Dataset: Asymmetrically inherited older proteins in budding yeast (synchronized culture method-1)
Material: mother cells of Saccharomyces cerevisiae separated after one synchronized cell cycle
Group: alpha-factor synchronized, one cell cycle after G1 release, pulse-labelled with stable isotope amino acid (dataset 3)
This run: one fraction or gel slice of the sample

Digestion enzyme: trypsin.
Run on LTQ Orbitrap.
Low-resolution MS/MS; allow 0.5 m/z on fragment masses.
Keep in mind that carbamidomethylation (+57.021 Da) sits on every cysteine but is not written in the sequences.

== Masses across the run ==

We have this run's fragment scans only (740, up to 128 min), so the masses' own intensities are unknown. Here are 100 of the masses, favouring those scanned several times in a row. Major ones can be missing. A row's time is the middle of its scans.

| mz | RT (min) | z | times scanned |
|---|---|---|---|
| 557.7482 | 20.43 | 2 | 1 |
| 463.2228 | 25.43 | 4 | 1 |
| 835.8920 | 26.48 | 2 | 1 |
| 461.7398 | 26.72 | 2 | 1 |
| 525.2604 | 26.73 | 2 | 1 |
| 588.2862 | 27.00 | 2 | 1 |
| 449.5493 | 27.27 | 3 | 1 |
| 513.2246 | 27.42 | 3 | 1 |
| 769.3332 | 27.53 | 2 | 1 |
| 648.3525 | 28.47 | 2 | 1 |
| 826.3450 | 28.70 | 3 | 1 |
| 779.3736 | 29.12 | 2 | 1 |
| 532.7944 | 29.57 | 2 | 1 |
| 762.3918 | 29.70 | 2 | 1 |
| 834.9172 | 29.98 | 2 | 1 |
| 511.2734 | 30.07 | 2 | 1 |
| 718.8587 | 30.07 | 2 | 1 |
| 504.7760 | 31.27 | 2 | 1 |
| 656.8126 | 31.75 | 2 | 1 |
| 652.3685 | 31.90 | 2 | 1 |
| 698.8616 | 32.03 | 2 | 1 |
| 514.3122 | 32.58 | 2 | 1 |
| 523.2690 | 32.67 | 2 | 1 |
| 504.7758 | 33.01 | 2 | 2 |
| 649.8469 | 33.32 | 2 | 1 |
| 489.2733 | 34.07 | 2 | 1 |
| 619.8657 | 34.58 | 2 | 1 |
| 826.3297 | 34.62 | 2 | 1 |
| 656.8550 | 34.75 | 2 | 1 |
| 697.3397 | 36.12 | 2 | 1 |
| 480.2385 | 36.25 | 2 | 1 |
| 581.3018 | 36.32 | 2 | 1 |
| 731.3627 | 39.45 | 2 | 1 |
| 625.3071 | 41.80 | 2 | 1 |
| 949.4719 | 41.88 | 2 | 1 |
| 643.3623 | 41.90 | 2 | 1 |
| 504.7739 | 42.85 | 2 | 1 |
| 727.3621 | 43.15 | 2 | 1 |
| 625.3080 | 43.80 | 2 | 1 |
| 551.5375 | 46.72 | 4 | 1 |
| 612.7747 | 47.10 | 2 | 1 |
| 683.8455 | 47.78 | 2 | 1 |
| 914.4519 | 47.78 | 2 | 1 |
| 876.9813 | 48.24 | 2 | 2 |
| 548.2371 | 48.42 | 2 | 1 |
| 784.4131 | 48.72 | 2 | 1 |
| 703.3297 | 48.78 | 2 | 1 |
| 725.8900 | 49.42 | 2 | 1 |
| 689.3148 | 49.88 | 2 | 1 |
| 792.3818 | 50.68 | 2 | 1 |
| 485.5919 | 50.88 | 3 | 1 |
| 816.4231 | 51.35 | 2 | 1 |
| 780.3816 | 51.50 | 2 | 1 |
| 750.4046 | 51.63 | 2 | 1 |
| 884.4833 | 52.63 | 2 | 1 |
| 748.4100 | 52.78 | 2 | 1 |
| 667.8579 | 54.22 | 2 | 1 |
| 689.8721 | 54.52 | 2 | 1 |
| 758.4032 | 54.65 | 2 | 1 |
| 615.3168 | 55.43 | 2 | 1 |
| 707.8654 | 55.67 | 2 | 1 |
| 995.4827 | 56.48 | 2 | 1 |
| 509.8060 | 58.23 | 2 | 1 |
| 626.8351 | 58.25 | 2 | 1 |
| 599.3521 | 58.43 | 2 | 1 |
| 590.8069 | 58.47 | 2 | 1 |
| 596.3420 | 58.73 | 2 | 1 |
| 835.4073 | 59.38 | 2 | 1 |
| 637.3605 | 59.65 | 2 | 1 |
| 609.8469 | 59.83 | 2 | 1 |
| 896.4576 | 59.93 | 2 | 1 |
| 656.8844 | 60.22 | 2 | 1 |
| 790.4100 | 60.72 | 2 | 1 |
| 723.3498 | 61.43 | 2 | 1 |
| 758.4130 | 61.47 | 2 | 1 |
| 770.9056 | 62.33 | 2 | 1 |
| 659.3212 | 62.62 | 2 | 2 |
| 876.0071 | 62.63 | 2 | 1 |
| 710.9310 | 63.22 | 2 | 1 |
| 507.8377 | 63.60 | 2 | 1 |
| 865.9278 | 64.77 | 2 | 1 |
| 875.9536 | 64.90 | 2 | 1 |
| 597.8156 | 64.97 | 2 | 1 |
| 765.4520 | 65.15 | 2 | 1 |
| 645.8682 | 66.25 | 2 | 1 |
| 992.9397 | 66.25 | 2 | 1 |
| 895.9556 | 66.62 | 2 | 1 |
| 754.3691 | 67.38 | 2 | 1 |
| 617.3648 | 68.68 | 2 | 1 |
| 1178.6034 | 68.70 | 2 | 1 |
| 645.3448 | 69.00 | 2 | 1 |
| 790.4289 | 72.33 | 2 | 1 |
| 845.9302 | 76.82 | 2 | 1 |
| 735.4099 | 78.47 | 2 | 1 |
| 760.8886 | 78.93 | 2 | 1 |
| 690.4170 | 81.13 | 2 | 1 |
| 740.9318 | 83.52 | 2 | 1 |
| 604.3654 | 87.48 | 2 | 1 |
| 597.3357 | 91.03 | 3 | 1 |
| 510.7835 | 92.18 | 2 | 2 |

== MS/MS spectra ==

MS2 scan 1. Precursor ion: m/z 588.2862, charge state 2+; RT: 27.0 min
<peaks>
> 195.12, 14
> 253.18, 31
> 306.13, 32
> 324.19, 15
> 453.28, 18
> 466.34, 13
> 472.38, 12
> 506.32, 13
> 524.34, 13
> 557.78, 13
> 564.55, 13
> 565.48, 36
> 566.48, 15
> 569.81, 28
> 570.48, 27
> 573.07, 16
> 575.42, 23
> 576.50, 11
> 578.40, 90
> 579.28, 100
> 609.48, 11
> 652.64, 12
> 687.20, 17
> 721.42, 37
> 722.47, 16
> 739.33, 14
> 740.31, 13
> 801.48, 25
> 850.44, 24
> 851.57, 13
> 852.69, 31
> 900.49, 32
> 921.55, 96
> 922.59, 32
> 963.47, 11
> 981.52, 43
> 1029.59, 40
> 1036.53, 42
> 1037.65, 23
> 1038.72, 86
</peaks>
Peak labels: y5 (652.64), y7 +SI (852.69), y8 +E (981.52), y9 +G (1038.72), b2 +HG (195.12), b3 +E (324.19), b5 +SI (524.34), b6 +Y (687.20), b7 +N (801.48), b8 +V (900.49), b9 +E (1029.59), y4-NH3 (472.38), b3-H2O (306.13), b5-H2O (506.32), p-H2O^2 (579.28)
Hits:
1) HGESIYNVEK	99%
From: Fructose-2,6-bisphosphatase (FBP26, P32604)

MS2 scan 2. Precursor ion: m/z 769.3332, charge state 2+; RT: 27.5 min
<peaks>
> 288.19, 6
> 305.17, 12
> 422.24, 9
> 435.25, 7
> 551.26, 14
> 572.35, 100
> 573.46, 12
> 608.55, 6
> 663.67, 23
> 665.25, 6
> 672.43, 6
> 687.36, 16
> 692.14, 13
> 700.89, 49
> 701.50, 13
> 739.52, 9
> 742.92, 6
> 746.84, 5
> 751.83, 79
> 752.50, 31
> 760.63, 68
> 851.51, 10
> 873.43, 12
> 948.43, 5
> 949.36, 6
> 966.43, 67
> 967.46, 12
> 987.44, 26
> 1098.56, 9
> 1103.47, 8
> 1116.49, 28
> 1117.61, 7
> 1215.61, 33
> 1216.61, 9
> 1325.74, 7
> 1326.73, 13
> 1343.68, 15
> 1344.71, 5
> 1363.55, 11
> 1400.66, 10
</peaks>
Peak labels: y3 +MER (435.25), y4 +H (572.35), y5 +D (687.36), y6 +W (873.43), y7 +N (987.44), y8 +E (1116.49), y9 +V (1215.61), y9^2 (608.55), y10 +Q (1343.68), y10^2 (672.43), y11 +G (1400.66), y11^2 (700.89), b4 (422.24), b5 +E (551.26), b6 +N (665.25), b7 +W (851.51), b8 +D (966.43), b9 +H (1103.47), b11 +ME (1363.55), y8-H2O (1098.56), y10-H2O (1325.74), b3-H2O (305.17), b8-H2O (948.43), b8-NH3 (949.36), p-H2O^2 (760.63), y4+i (573.46), b8+i (967.46), y8+i (1117.61), y9+i (1216.61), y10+i (1344.71)
Hits:
1) HGQVENWDHMER	99%
From: Actin-related protein 3 (ARP3, P47117)

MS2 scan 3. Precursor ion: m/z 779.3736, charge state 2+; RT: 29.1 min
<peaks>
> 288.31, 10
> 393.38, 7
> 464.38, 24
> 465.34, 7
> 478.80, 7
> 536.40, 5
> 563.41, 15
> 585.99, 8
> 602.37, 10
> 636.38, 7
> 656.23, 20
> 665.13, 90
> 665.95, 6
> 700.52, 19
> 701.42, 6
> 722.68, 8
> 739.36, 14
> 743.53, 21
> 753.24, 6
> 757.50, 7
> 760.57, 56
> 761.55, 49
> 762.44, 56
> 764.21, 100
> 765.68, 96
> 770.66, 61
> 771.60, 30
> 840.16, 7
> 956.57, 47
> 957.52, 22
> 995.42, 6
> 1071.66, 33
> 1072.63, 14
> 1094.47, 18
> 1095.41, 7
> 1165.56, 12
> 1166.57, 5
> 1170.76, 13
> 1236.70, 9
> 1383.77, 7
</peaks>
Peak labels: y3 +AFR (393.38), y4 +A (464.38), y5 +V (563.41), y6 +H (700.52), y9 +GQA (956.57), y9^2 (478.80), y10 +D (1071.66), y10^2 (536.40), y11 +V (1170.76), y11^2 (585.99), y12^2 +T (636.38), y13^2 +G (665.13), y14^2 +D (722.68), b6 (602.37), b10 (995.42), b11 +V (1094.47), b12 +A (1165.56), b13 +A (1236.70), b14 +F (1383.77), y13-H2O^2 (656.23), p-H2O^2 (770.66), y4+i (465.34), y6+i (701.42), y9+i (957.52), y10+i (1072.63), b11+i (1095.41), b12+i (1166.57)
Hits:
1) NDGTVDGQAHVAAFR	99%
From: Intermembrane lipid transfer protein VPS13 (VPS13, Q07878)

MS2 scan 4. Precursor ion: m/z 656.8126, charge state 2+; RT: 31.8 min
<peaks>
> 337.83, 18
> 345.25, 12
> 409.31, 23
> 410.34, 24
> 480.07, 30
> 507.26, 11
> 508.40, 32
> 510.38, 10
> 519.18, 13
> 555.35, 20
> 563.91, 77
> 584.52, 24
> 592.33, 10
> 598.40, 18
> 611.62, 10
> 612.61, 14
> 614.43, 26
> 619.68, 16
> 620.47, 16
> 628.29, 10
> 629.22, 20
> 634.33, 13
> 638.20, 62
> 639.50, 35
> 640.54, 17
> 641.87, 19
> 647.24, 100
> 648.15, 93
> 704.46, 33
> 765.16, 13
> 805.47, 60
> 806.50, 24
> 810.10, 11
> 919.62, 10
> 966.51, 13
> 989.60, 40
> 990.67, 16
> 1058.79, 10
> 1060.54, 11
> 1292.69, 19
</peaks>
Peak labels: y8 (704.46), y9 +T (805.47), y11 +AI (989.60), b4 (508.40), b5-NH3 (592.33), y9+i (806.50), y11+i (990.67)
Hits:
1) YCAITGASDGIGK	90%
From: Very-long-chain 3-oxoacyl-CoA reductase (IFA38, P38286)

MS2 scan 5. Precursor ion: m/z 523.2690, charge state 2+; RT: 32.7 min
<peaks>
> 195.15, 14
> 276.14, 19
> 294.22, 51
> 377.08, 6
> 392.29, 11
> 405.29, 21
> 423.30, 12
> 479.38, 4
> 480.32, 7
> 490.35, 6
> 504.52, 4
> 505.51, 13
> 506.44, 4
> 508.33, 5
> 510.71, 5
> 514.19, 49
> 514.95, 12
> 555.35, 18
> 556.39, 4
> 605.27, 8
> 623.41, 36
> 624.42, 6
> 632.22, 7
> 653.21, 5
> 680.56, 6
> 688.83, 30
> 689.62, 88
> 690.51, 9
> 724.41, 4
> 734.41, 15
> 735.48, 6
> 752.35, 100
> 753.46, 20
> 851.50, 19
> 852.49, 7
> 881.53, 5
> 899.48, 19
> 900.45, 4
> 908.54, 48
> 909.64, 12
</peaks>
Peak labels: y3 +EFK (423.30), y6 +TLD (752.35), y7 +V (851.50), y8 +G (908.54), b2 +HG (195.15), b5 +VTL (508.33), b6 +D (623.41), b8 +EF (899.48), y3-H2O (405.29), b5-H2O (490.35), b6-H2O (605.27), b8-H2O (881.53), a5 (480.32), a7 (724.41), b3-H2O or y2-H2O (276.14), y2 or b3 (294.22), b7-H2O or y6-H2O (734.41), p-H2O^2 (514.19), b6+i (624.42), y6+i (753.46), y7+i (852.49), b8+i (900.45), y8+i (909.64)
Hits:
1) HGVTLDEFK	99%
From: Cytosolic neutral trehalase (NTH1, P32356)

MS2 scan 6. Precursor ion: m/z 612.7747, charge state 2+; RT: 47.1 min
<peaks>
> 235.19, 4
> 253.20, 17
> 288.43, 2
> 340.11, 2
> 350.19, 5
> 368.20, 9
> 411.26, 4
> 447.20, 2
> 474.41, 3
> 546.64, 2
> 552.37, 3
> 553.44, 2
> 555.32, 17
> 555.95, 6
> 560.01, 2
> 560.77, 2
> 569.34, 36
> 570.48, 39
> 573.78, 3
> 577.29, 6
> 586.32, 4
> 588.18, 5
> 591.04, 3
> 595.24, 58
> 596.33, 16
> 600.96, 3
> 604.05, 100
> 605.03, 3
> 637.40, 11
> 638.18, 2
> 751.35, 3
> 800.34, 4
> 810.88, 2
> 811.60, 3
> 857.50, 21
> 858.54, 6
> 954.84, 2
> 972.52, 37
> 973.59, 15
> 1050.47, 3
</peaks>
Peak labels: y3 +WIR (474.41), y4 +Y (637.40), y5 +Y (800.34), y6 +G (857.50), y7 +D (972.52), y8^2 +H (555.32), b2 +DH (253.20), b3 +D (368.20), b5 +GY (588.18), b6 +Y (751.35), b8 +WI (1050.47), b2-H2O (235.19), b3-H2O (350.19), a3 (340.11), p-H2O^2 (604.05), y6+i (858.54), y7+i (973.59)
Hits:
1) DHDGYYWIR	99%
From: Acetyl-coenzyme A synthetase 2 (ACS2, P52910)

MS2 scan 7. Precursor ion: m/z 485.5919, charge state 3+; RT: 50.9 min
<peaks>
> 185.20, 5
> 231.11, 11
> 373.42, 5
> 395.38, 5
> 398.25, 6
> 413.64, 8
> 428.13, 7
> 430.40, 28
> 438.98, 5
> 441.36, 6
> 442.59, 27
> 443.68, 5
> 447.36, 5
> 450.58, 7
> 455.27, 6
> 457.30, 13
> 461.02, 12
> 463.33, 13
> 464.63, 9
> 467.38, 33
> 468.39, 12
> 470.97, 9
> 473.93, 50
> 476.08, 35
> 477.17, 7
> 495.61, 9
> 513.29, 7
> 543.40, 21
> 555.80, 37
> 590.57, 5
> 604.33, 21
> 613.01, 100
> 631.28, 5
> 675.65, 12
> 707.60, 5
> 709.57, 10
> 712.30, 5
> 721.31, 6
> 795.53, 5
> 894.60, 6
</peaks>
Peak labels: y4 (430.40), y5 +L (543.40), y8^2 +PWV (463.33), y10^2 +GK (555.80), y11^2 +N (613.01), b2 +DD (231.11), b7-H2O^2 (398.25), y11-H2O^2 or y11-NH3^2 (604.33)
Hits:
1) DDNGKPWVLPSVK	90%
From: Aspartate aminotransferase, cytoplasmic (AAT2, P23542)

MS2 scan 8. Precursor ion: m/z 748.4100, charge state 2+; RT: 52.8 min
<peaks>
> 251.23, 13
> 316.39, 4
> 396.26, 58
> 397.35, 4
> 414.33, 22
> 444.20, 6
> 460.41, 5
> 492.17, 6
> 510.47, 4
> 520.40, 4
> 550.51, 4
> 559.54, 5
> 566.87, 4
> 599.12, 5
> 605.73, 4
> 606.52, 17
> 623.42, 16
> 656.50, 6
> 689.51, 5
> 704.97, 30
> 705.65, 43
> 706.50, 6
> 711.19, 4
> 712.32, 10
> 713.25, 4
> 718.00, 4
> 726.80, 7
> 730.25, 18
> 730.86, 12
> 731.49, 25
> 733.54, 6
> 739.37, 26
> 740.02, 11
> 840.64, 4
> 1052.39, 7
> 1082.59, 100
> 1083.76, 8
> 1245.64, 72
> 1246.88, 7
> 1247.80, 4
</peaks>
Peak labels: y4 (444.20), y5 +D (559.54), y6 +P (656.50), y10 (1082.59), y11 +Y (1245.64), y11^2 (623.42), b2 +HL (251.23), b3 +Y (414.33), b6 +PSI (711.19), b7 +E (840.64), b9 +PD (1052.39), b3-H2O (396.26), p-H2O^2 (739.37), b3-H2O+i (397.35), y10+i (1083.76)
Hits:
1) HLYPSIEPDIIAK	99%
From: Midasin (MDN1, Q12019)

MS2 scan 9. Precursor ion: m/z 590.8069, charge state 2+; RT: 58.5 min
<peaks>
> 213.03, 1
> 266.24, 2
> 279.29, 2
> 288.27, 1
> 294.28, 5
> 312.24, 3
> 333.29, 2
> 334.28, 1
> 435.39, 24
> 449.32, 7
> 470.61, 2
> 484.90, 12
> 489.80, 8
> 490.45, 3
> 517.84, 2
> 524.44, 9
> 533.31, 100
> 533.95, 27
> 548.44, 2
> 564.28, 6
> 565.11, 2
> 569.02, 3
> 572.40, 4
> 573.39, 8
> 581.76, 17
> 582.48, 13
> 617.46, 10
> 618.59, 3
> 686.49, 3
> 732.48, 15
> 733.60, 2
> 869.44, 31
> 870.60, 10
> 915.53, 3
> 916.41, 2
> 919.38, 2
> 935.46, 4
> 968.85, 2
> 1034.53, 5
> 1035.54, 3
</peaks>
Peak labels: y2 +LK(+6.02) (266.24), y5 +FGF (617.46), y6 +D (732.48), y7 +H (869.44), y7^2 (435.39), y8^2 +V (484.90), y9^2 +P (533.31), b3 +DPV (312.24), b4 +H (449.32), b5 +D (564.28), b8 +FGF (915.53), y9-H2O^2 (524.44), b3-H2O (294.28), p-H2O^2 (581.76), b5+i (565.11), y5+i (618.59), y6+i (733.60), y7+i (870.60), b8+i (916.41)
Hits:
1) DPVHDFGFLK(+6.02)	99%
From: Pro-apoptotic serine protease NMA111 (NMA111, P53920)

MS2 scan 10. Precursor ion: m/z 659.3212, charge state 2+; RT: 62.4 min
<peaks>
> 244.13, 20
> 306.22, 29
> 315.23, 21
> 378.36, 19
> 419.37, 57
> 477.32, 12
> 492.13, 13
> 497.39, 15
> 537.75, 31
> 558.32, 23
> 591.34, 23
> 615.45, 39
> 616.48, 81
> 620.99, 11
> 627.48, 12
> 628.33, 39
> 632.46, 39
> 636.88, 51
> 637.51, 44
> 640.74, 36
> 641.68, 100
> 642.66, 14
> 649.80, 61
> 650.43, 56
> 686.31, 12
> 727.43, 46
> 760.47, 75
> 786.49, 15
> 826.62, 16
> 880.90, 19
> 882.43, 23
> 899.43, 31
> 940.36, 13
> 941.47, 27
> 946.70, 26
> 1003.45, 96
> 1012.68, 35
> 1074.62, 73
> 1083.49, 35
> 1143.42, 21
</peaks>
Peak labels: y2 +MR (306.22), y3 +L (419.37), y5 +NV (632.46), y6 +Q (760.47), y7 +W (946.70), y8 +G (1003.45), y9 +A (1074.62), y9^2 (537.75), b2 +DQ (244.13), b3 +A (315.23), b5 +GW (558.32), b6 +Q (686.31), b8 +NV (899.43), b9 +L (1012.68), b8-NH3 (882.43), p-H2O^2 (650.43)
Hits:
1) DQAGWQNVLMR	99%
From: Saccharopine dehydrogenase [NAD(+), L-lysine-forming] (LYS1, P38998)

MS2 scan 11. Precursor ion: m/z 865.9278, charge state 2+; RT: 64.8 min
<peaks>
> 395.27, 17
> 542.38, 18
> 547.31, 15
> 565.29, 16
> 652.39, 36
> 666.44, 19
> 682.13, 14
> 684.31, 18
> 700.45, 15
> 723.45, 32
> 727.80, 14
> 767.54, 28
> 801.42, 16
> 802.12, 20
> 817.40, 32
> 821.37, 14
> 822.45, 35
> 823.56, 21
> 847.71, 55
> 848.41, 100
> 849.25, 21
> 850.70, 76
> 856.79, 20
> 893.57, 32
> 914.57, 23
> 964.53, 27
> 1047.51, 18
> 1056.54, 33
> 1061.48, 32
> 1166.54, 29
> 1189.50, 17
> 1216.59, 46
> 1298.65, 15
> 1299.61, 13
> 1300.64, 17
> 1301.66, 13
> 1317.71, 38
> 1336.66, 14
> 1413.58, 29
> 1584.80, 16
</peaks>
Peak labels: y3 +FTK (395.27), y5 +AV (565.29), y6 +S (652.39), y7 +A (723.45), y9 +GL (893.57), y10 +Y (1056.54), y11 +C (1216.59), y12 +T (1317.71), b11 (1166.54), b13 +AV (1336.66), b15 +FT (1584.80), y5-H2O (547.31), y12-NH3 (1300.64), b7-NH3 (821.37), b10-H2O (1061.48), p-H2O^2 (856.79), y12-NH3+i (1301.66)
Hits:
1) LANDTCYGLASAVFTK	99%
From: Aldehyde dehydrogenase [NAD(P)+] 2 (ALD3, P54114) (or a close relative)

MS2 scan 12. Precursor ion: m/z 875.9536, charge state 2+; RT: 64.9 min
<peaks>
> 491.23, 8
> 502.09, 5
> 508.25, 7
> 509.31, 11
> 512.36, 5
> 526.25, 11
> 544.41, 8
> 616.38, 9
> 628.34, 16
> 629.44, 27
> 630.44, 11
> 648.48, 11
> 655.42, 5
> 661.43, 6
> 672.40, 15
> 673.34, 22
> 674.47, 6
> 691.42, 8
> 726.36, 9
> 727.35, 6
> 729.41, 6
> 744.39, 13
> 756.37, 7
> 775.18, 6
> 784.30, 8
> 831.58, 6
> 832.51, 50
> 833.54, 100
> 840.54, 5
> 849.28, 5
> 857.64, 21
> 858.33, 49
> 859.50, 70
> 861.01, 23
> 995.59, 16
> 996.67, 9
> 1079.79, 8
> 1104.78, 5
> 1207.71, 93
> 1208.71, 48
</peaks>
Peak labels: y5 (672.40), y8 +PLI (995.59), y10 +PD (1207.71), b6 (544.41), b8 +PD (756.37), b11 +PLI (1079.79), y5-NH3 (655.42), b6-H2O (526.25), y8+i (996.67), y10+i (1208.71)
Hits:
1) LASSGQPDPLINTYFK	90%
From: Myosin-5 (MYO5, Q04439)

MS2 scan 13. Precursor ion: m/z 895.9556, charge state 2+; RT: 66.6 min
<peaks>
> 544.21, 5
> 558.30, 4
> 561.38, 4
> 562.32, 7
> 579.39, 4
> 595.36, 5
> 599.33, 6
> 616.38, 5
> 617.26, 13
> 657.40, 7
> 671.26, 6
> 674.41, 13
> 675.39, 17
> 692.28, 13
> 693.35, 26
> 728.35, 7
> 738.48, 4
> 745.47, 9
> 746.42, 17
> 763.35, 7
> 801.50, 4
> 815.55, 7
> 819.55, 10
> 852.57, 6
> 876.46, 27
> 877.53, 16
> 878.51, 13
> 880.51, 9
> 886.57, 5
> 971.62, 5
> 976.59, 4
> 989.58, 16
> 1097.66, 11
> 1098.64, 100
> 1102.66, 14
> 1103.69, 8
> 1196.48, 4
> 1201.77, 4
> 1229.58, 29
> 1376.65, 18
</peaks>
Peak labels: y6 (595.36), y8 +GY (815.55), y11 +PVS (1098.64), y12 +M (1229.58), y13 +F (1376.65), y14^2 +V (738.48), b5 (562.32), b6 +M (693.35), b9 +PVS (976.59), b11 +GY (1196.48), b5-H2O (544.21), b6-H2O (675.39)
Hits:
1) TDVVFMPVSGYSGANLK(+6.02)	90%
From: Eukaryotic peptide chain release factor GTP-binding subunit (SUP35, P05453)

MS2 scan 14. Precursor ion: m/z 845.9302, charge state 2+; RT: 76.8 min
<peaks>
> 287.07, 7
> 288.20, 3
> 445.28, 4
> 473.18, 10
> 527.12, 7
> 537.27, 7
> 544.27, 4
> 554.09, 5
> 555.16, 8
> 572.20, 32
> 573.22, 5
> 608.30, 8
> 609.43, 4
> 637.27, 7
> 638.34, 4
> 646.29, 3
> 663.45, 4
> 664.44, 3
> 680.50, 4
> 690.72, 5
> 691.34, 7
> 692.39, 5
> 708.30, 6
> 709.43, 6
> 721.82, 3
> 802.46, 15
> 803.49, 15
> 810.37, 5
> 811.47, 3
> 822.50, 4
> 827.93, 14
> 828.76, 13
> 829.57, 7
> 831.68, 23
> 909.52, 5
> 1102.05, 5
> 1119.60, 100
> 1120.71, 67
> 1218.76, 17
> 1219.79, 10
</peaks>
Peak labels: y4 (537.27), y5 +A (608.30), y7 +TI (822.50), y8 +S (909.52), y10 +PI (1119.60), y11 +V (1218.76), b3 +NDG (287.07), b4 +W (473.18), b5 +V (572.20), b5-H2O (554.09), b5-NH3 (555.16), a4 (445.28), a5 (544.27), b5+i (573.22), y5+i (609.43), y10+i (1120.71), y11+i (1219.79)
Hits:
1) NDGWVPISTIATFNR	98%
From: La protein homolog (LHP1, P33399)

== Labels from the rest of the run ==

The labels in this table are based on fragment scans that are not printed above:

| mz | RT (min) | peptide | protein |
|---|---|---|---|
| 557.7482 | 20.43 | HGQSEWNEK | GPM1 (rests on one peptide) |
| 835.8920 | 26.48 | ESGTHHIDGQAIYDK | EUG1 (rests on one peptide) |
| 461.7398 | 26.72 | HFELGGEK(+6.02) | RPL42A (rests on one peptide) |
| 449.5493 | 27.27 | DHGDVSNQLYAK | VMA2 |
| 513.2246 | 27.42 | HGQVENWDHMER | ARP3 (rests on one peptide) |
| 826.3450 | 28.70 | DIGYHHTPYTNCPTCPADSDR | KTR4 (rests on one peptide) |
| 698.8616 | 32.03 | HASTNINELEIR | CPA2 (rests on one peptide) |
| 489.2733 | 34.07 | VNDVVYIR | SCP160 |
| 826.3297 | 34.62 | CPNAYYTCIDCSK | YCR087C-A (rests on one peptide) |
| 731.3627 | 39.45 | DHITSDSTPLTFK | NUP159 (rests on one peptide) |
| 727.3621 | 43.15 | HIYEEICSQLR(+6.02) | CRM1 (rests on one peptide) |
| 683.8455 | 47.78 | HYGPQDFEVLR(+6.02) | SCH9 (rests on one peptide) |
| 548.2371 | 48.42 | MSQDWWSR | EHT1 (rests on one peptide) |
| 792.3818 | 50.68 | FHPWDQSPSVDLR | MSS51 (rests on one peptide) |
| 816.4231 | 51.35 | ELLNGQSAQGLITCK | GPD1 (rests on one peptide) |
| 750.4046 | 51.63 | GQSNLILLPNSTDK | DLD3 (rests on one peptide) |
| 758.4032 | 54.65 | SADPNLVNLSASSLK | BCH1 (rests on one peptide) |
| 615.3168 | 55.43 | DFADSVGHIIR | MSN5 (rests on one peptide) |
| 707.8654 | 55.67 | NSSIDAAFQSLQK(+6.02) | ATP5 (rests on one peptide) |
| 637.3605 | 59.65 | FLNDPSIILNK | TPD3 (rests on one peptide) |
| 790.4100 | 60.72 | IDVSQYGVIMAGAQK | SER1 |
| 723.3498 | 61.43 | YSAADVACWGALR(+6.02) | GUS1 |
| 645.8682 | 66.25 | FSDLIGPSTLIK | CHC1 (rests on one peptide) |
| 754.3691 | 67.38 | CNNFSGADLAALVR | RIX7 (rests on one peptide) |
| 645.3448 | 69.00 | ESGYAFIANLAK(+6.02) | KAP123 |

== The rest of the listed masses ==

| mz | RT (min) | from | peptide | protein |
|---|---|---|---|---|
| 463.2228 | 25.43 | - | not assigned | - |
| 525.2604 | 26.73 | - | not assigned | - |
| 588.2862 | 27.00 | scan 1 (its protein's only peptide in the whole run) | HGESIYNVEK | FBP26 (rests on one peptide) |
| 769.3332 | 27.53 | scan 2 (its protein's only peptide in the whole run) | HGQVENWDHMER | ARP3 (rests on one peptide) |
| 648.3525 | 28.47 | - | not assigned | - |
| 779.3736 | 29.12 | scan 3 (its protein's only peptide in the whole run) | NDGTVDGQAHVAAFR | VPS13 (rests on one peptide) |
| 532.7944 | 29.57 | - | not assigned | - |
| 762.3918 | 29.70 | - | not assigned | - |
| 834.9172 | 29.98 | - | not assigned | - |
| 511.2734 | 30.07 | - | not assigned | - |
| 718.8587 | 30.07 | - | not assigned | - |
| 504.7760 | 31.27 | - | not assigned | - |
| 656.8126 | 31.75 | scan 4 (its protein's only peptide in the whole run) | YCAITGASDGIGK | IFA38 (rests on one peptide) |
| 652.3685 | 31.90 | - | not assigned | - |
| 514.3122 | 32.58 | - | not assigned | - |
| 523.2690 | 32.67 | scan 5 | HGVTLDEFK | NTH1 |
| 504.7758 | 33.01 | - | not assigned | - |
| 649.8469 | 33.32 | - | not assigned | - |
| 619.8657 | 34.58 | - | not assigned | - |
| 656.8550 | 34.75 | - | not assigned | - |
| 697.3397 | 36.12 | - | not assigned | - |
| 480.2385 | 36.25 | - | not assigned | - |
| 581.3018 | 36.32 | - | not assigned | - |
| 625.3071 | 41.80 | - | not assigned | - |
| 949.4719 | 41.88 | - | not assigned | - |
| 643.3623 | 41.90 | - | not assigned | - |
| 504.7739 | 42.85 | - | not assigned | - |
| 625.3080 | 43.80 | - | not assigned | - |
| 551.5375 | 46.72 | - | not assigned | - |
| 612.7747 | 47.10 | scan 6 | DHDGYYWIR | ACS2 |
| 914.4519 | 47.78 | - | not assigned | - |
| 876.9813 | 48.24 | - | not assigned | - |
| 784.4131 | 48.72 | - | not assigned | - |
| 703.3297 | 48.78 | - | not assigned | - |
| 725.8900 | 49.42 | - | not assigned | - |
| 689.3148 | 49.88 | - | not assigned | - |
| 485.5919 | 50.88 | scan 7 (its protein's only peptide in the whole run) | DDNGKPWVLPSVK | AAT2 (rests on one peptide) |
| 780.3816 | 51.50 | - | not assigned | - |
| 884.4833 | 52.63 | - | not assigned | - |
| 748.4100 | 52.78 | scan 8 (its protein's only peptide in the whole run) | HLYPSIEPDIIAK | MDN1 (rests on one peptide) |
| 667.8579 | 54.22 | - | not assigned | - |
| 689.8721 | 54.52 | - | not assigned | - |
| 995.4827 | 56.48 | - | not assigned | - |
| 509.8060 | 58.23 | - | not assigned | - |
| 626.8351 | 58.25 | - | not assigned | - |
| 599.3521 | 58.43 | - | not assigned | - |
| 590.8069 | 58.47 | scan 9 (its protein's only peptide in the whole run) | DPVHDFGFLK(+6.02) | NMA111 (rests on one peptide) |
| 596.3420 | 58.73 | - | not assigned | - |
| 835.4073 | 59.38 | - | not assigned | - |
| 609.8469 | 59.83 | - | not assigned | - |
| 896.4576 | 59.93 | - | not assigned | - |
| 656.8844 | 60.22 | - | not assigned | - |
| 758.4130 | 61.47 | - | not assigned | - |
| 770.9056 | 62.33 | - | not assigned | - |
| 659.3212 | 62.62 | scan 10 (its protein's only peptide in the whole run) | DQAGWQNVLMR | LYS1 (rests on one peptide) |
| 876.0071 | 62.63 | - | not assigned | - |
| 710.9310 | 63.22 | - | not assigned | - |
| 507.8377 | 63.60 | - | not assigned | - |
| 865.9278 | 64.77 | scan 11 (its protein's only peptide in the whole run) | LANDTCYGLASAVFTK | ALD3 (or a close relative) (rests on one peptide) |
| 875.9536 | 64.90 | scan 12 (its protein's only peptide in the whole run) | LASSGQPDPLINTYFK | MYO5 (rests on one peptide) |
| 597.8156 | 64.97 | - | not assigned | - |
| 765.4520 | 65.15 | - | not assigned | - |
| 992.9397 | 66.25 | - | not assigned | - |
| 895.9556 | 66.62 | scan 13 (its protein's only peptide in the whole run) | TDVVFMPVSGYSGANLK(+6.02) | SUP35 (rests on one peptide) |
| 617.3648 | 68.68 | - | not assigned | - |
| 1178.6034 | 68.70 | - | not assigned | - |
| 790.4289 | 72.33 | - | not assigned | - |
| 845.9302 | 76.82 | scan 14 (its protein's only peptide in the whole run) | NDGWVPISTIATFNR | LHP1 (rests on one peptide) |
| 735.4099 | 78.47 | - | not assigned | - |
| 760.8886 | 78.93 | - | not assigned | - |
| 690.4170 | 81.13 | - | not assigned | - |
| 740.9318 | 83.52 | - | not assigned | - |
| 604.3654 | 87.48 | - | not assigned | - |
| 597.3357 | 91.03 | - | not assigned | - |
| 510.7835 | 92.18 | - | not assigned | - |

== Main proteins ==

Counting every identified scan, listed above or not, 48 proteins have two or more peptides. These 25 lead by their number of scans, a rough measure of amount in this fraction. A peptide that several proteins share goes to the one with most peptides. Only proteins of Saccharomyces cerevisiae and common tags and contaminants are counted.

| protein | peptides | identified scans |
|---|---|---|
| Alcohol dehydrogenase 1 (ADH1, P00330) | 2 | 32 |
| Phosphoglycerate kinase (PGK1, P00560) | 3 | 28 |
| Pyruvate decarboxylase isozyme 1 (PDC1, P06169) | 3 | 24 |
| Heat shock protein SSA1 (SSA1, P10591) | 4 | 22 |
| Hexokinase-2 (HXK2, P04807) | 2 | 12 |
| Elongation factor 2 (EFT1, P32324) | 5 | 7 |
| V-type proton ATPase subunit B (VMA2, P16140) | 2 | 5 |
| Cell wall mannoprotein HSP150 (HSP150, P32478) | 4 | 4 |
| ATP-dependent molecular chaperone HSC82 (HSC82, P15108) (or a close relative) | 4 | 4 |
| Chorismate synthase ARO2 (ARO2, P28777) | 3 | 4 |
| Pyruvate kinase 1 (CDC19, P00549) | 3 | 4 |
| Transposon Ty1-ER1 Gag-Pol polyprotein (TY1B-ER1, Q03612) (or a close relative) | 3 | 3 |
| Glucose-6-phosphate 1-dehydrogenase (ZWF1, P11412) | 3 | 3 |
| Non-selective voltage-gated ion channel 1 (POR1, P04840) | 3 | 3 |
| Adenosylhomocysteinase (SAH1, P39954) | 3 | 3 |
| Ketol-acid reductoisomerase, mitochondrial (ILV5, P06168) | 3 | 3 |
| GTP-binding nuclear protein GSP1/CNR1 (GSP1, P32835) (or a close relative) | 3 | 3 |
| Phosphatidylinositol-3-phosphatase SAC1 (SAC1, P32368) | 2 | 3 |
| Phosphomannomutase (SEC53, P07283) | 2 | 3 |
| Importin subunit beta-4 (KAP123, P40069) | 2 | 3 |
| Tryptophan synthase (TRP5, P00931) | 2 | 3 |
| Glutamate--tRNA ligase, cytoplasmic (GUS1, P46655) | 2 | 3 |
| Acetyl-coenzyme A synthetase 2 (ACS2, P52910) | 2 | 2 |
| Saccharopepsin (PEP4, P07267) | 2 | 2 |
| S-adenosylmethionine synthase 2 (SAM2, P19358) | 2 | 2 |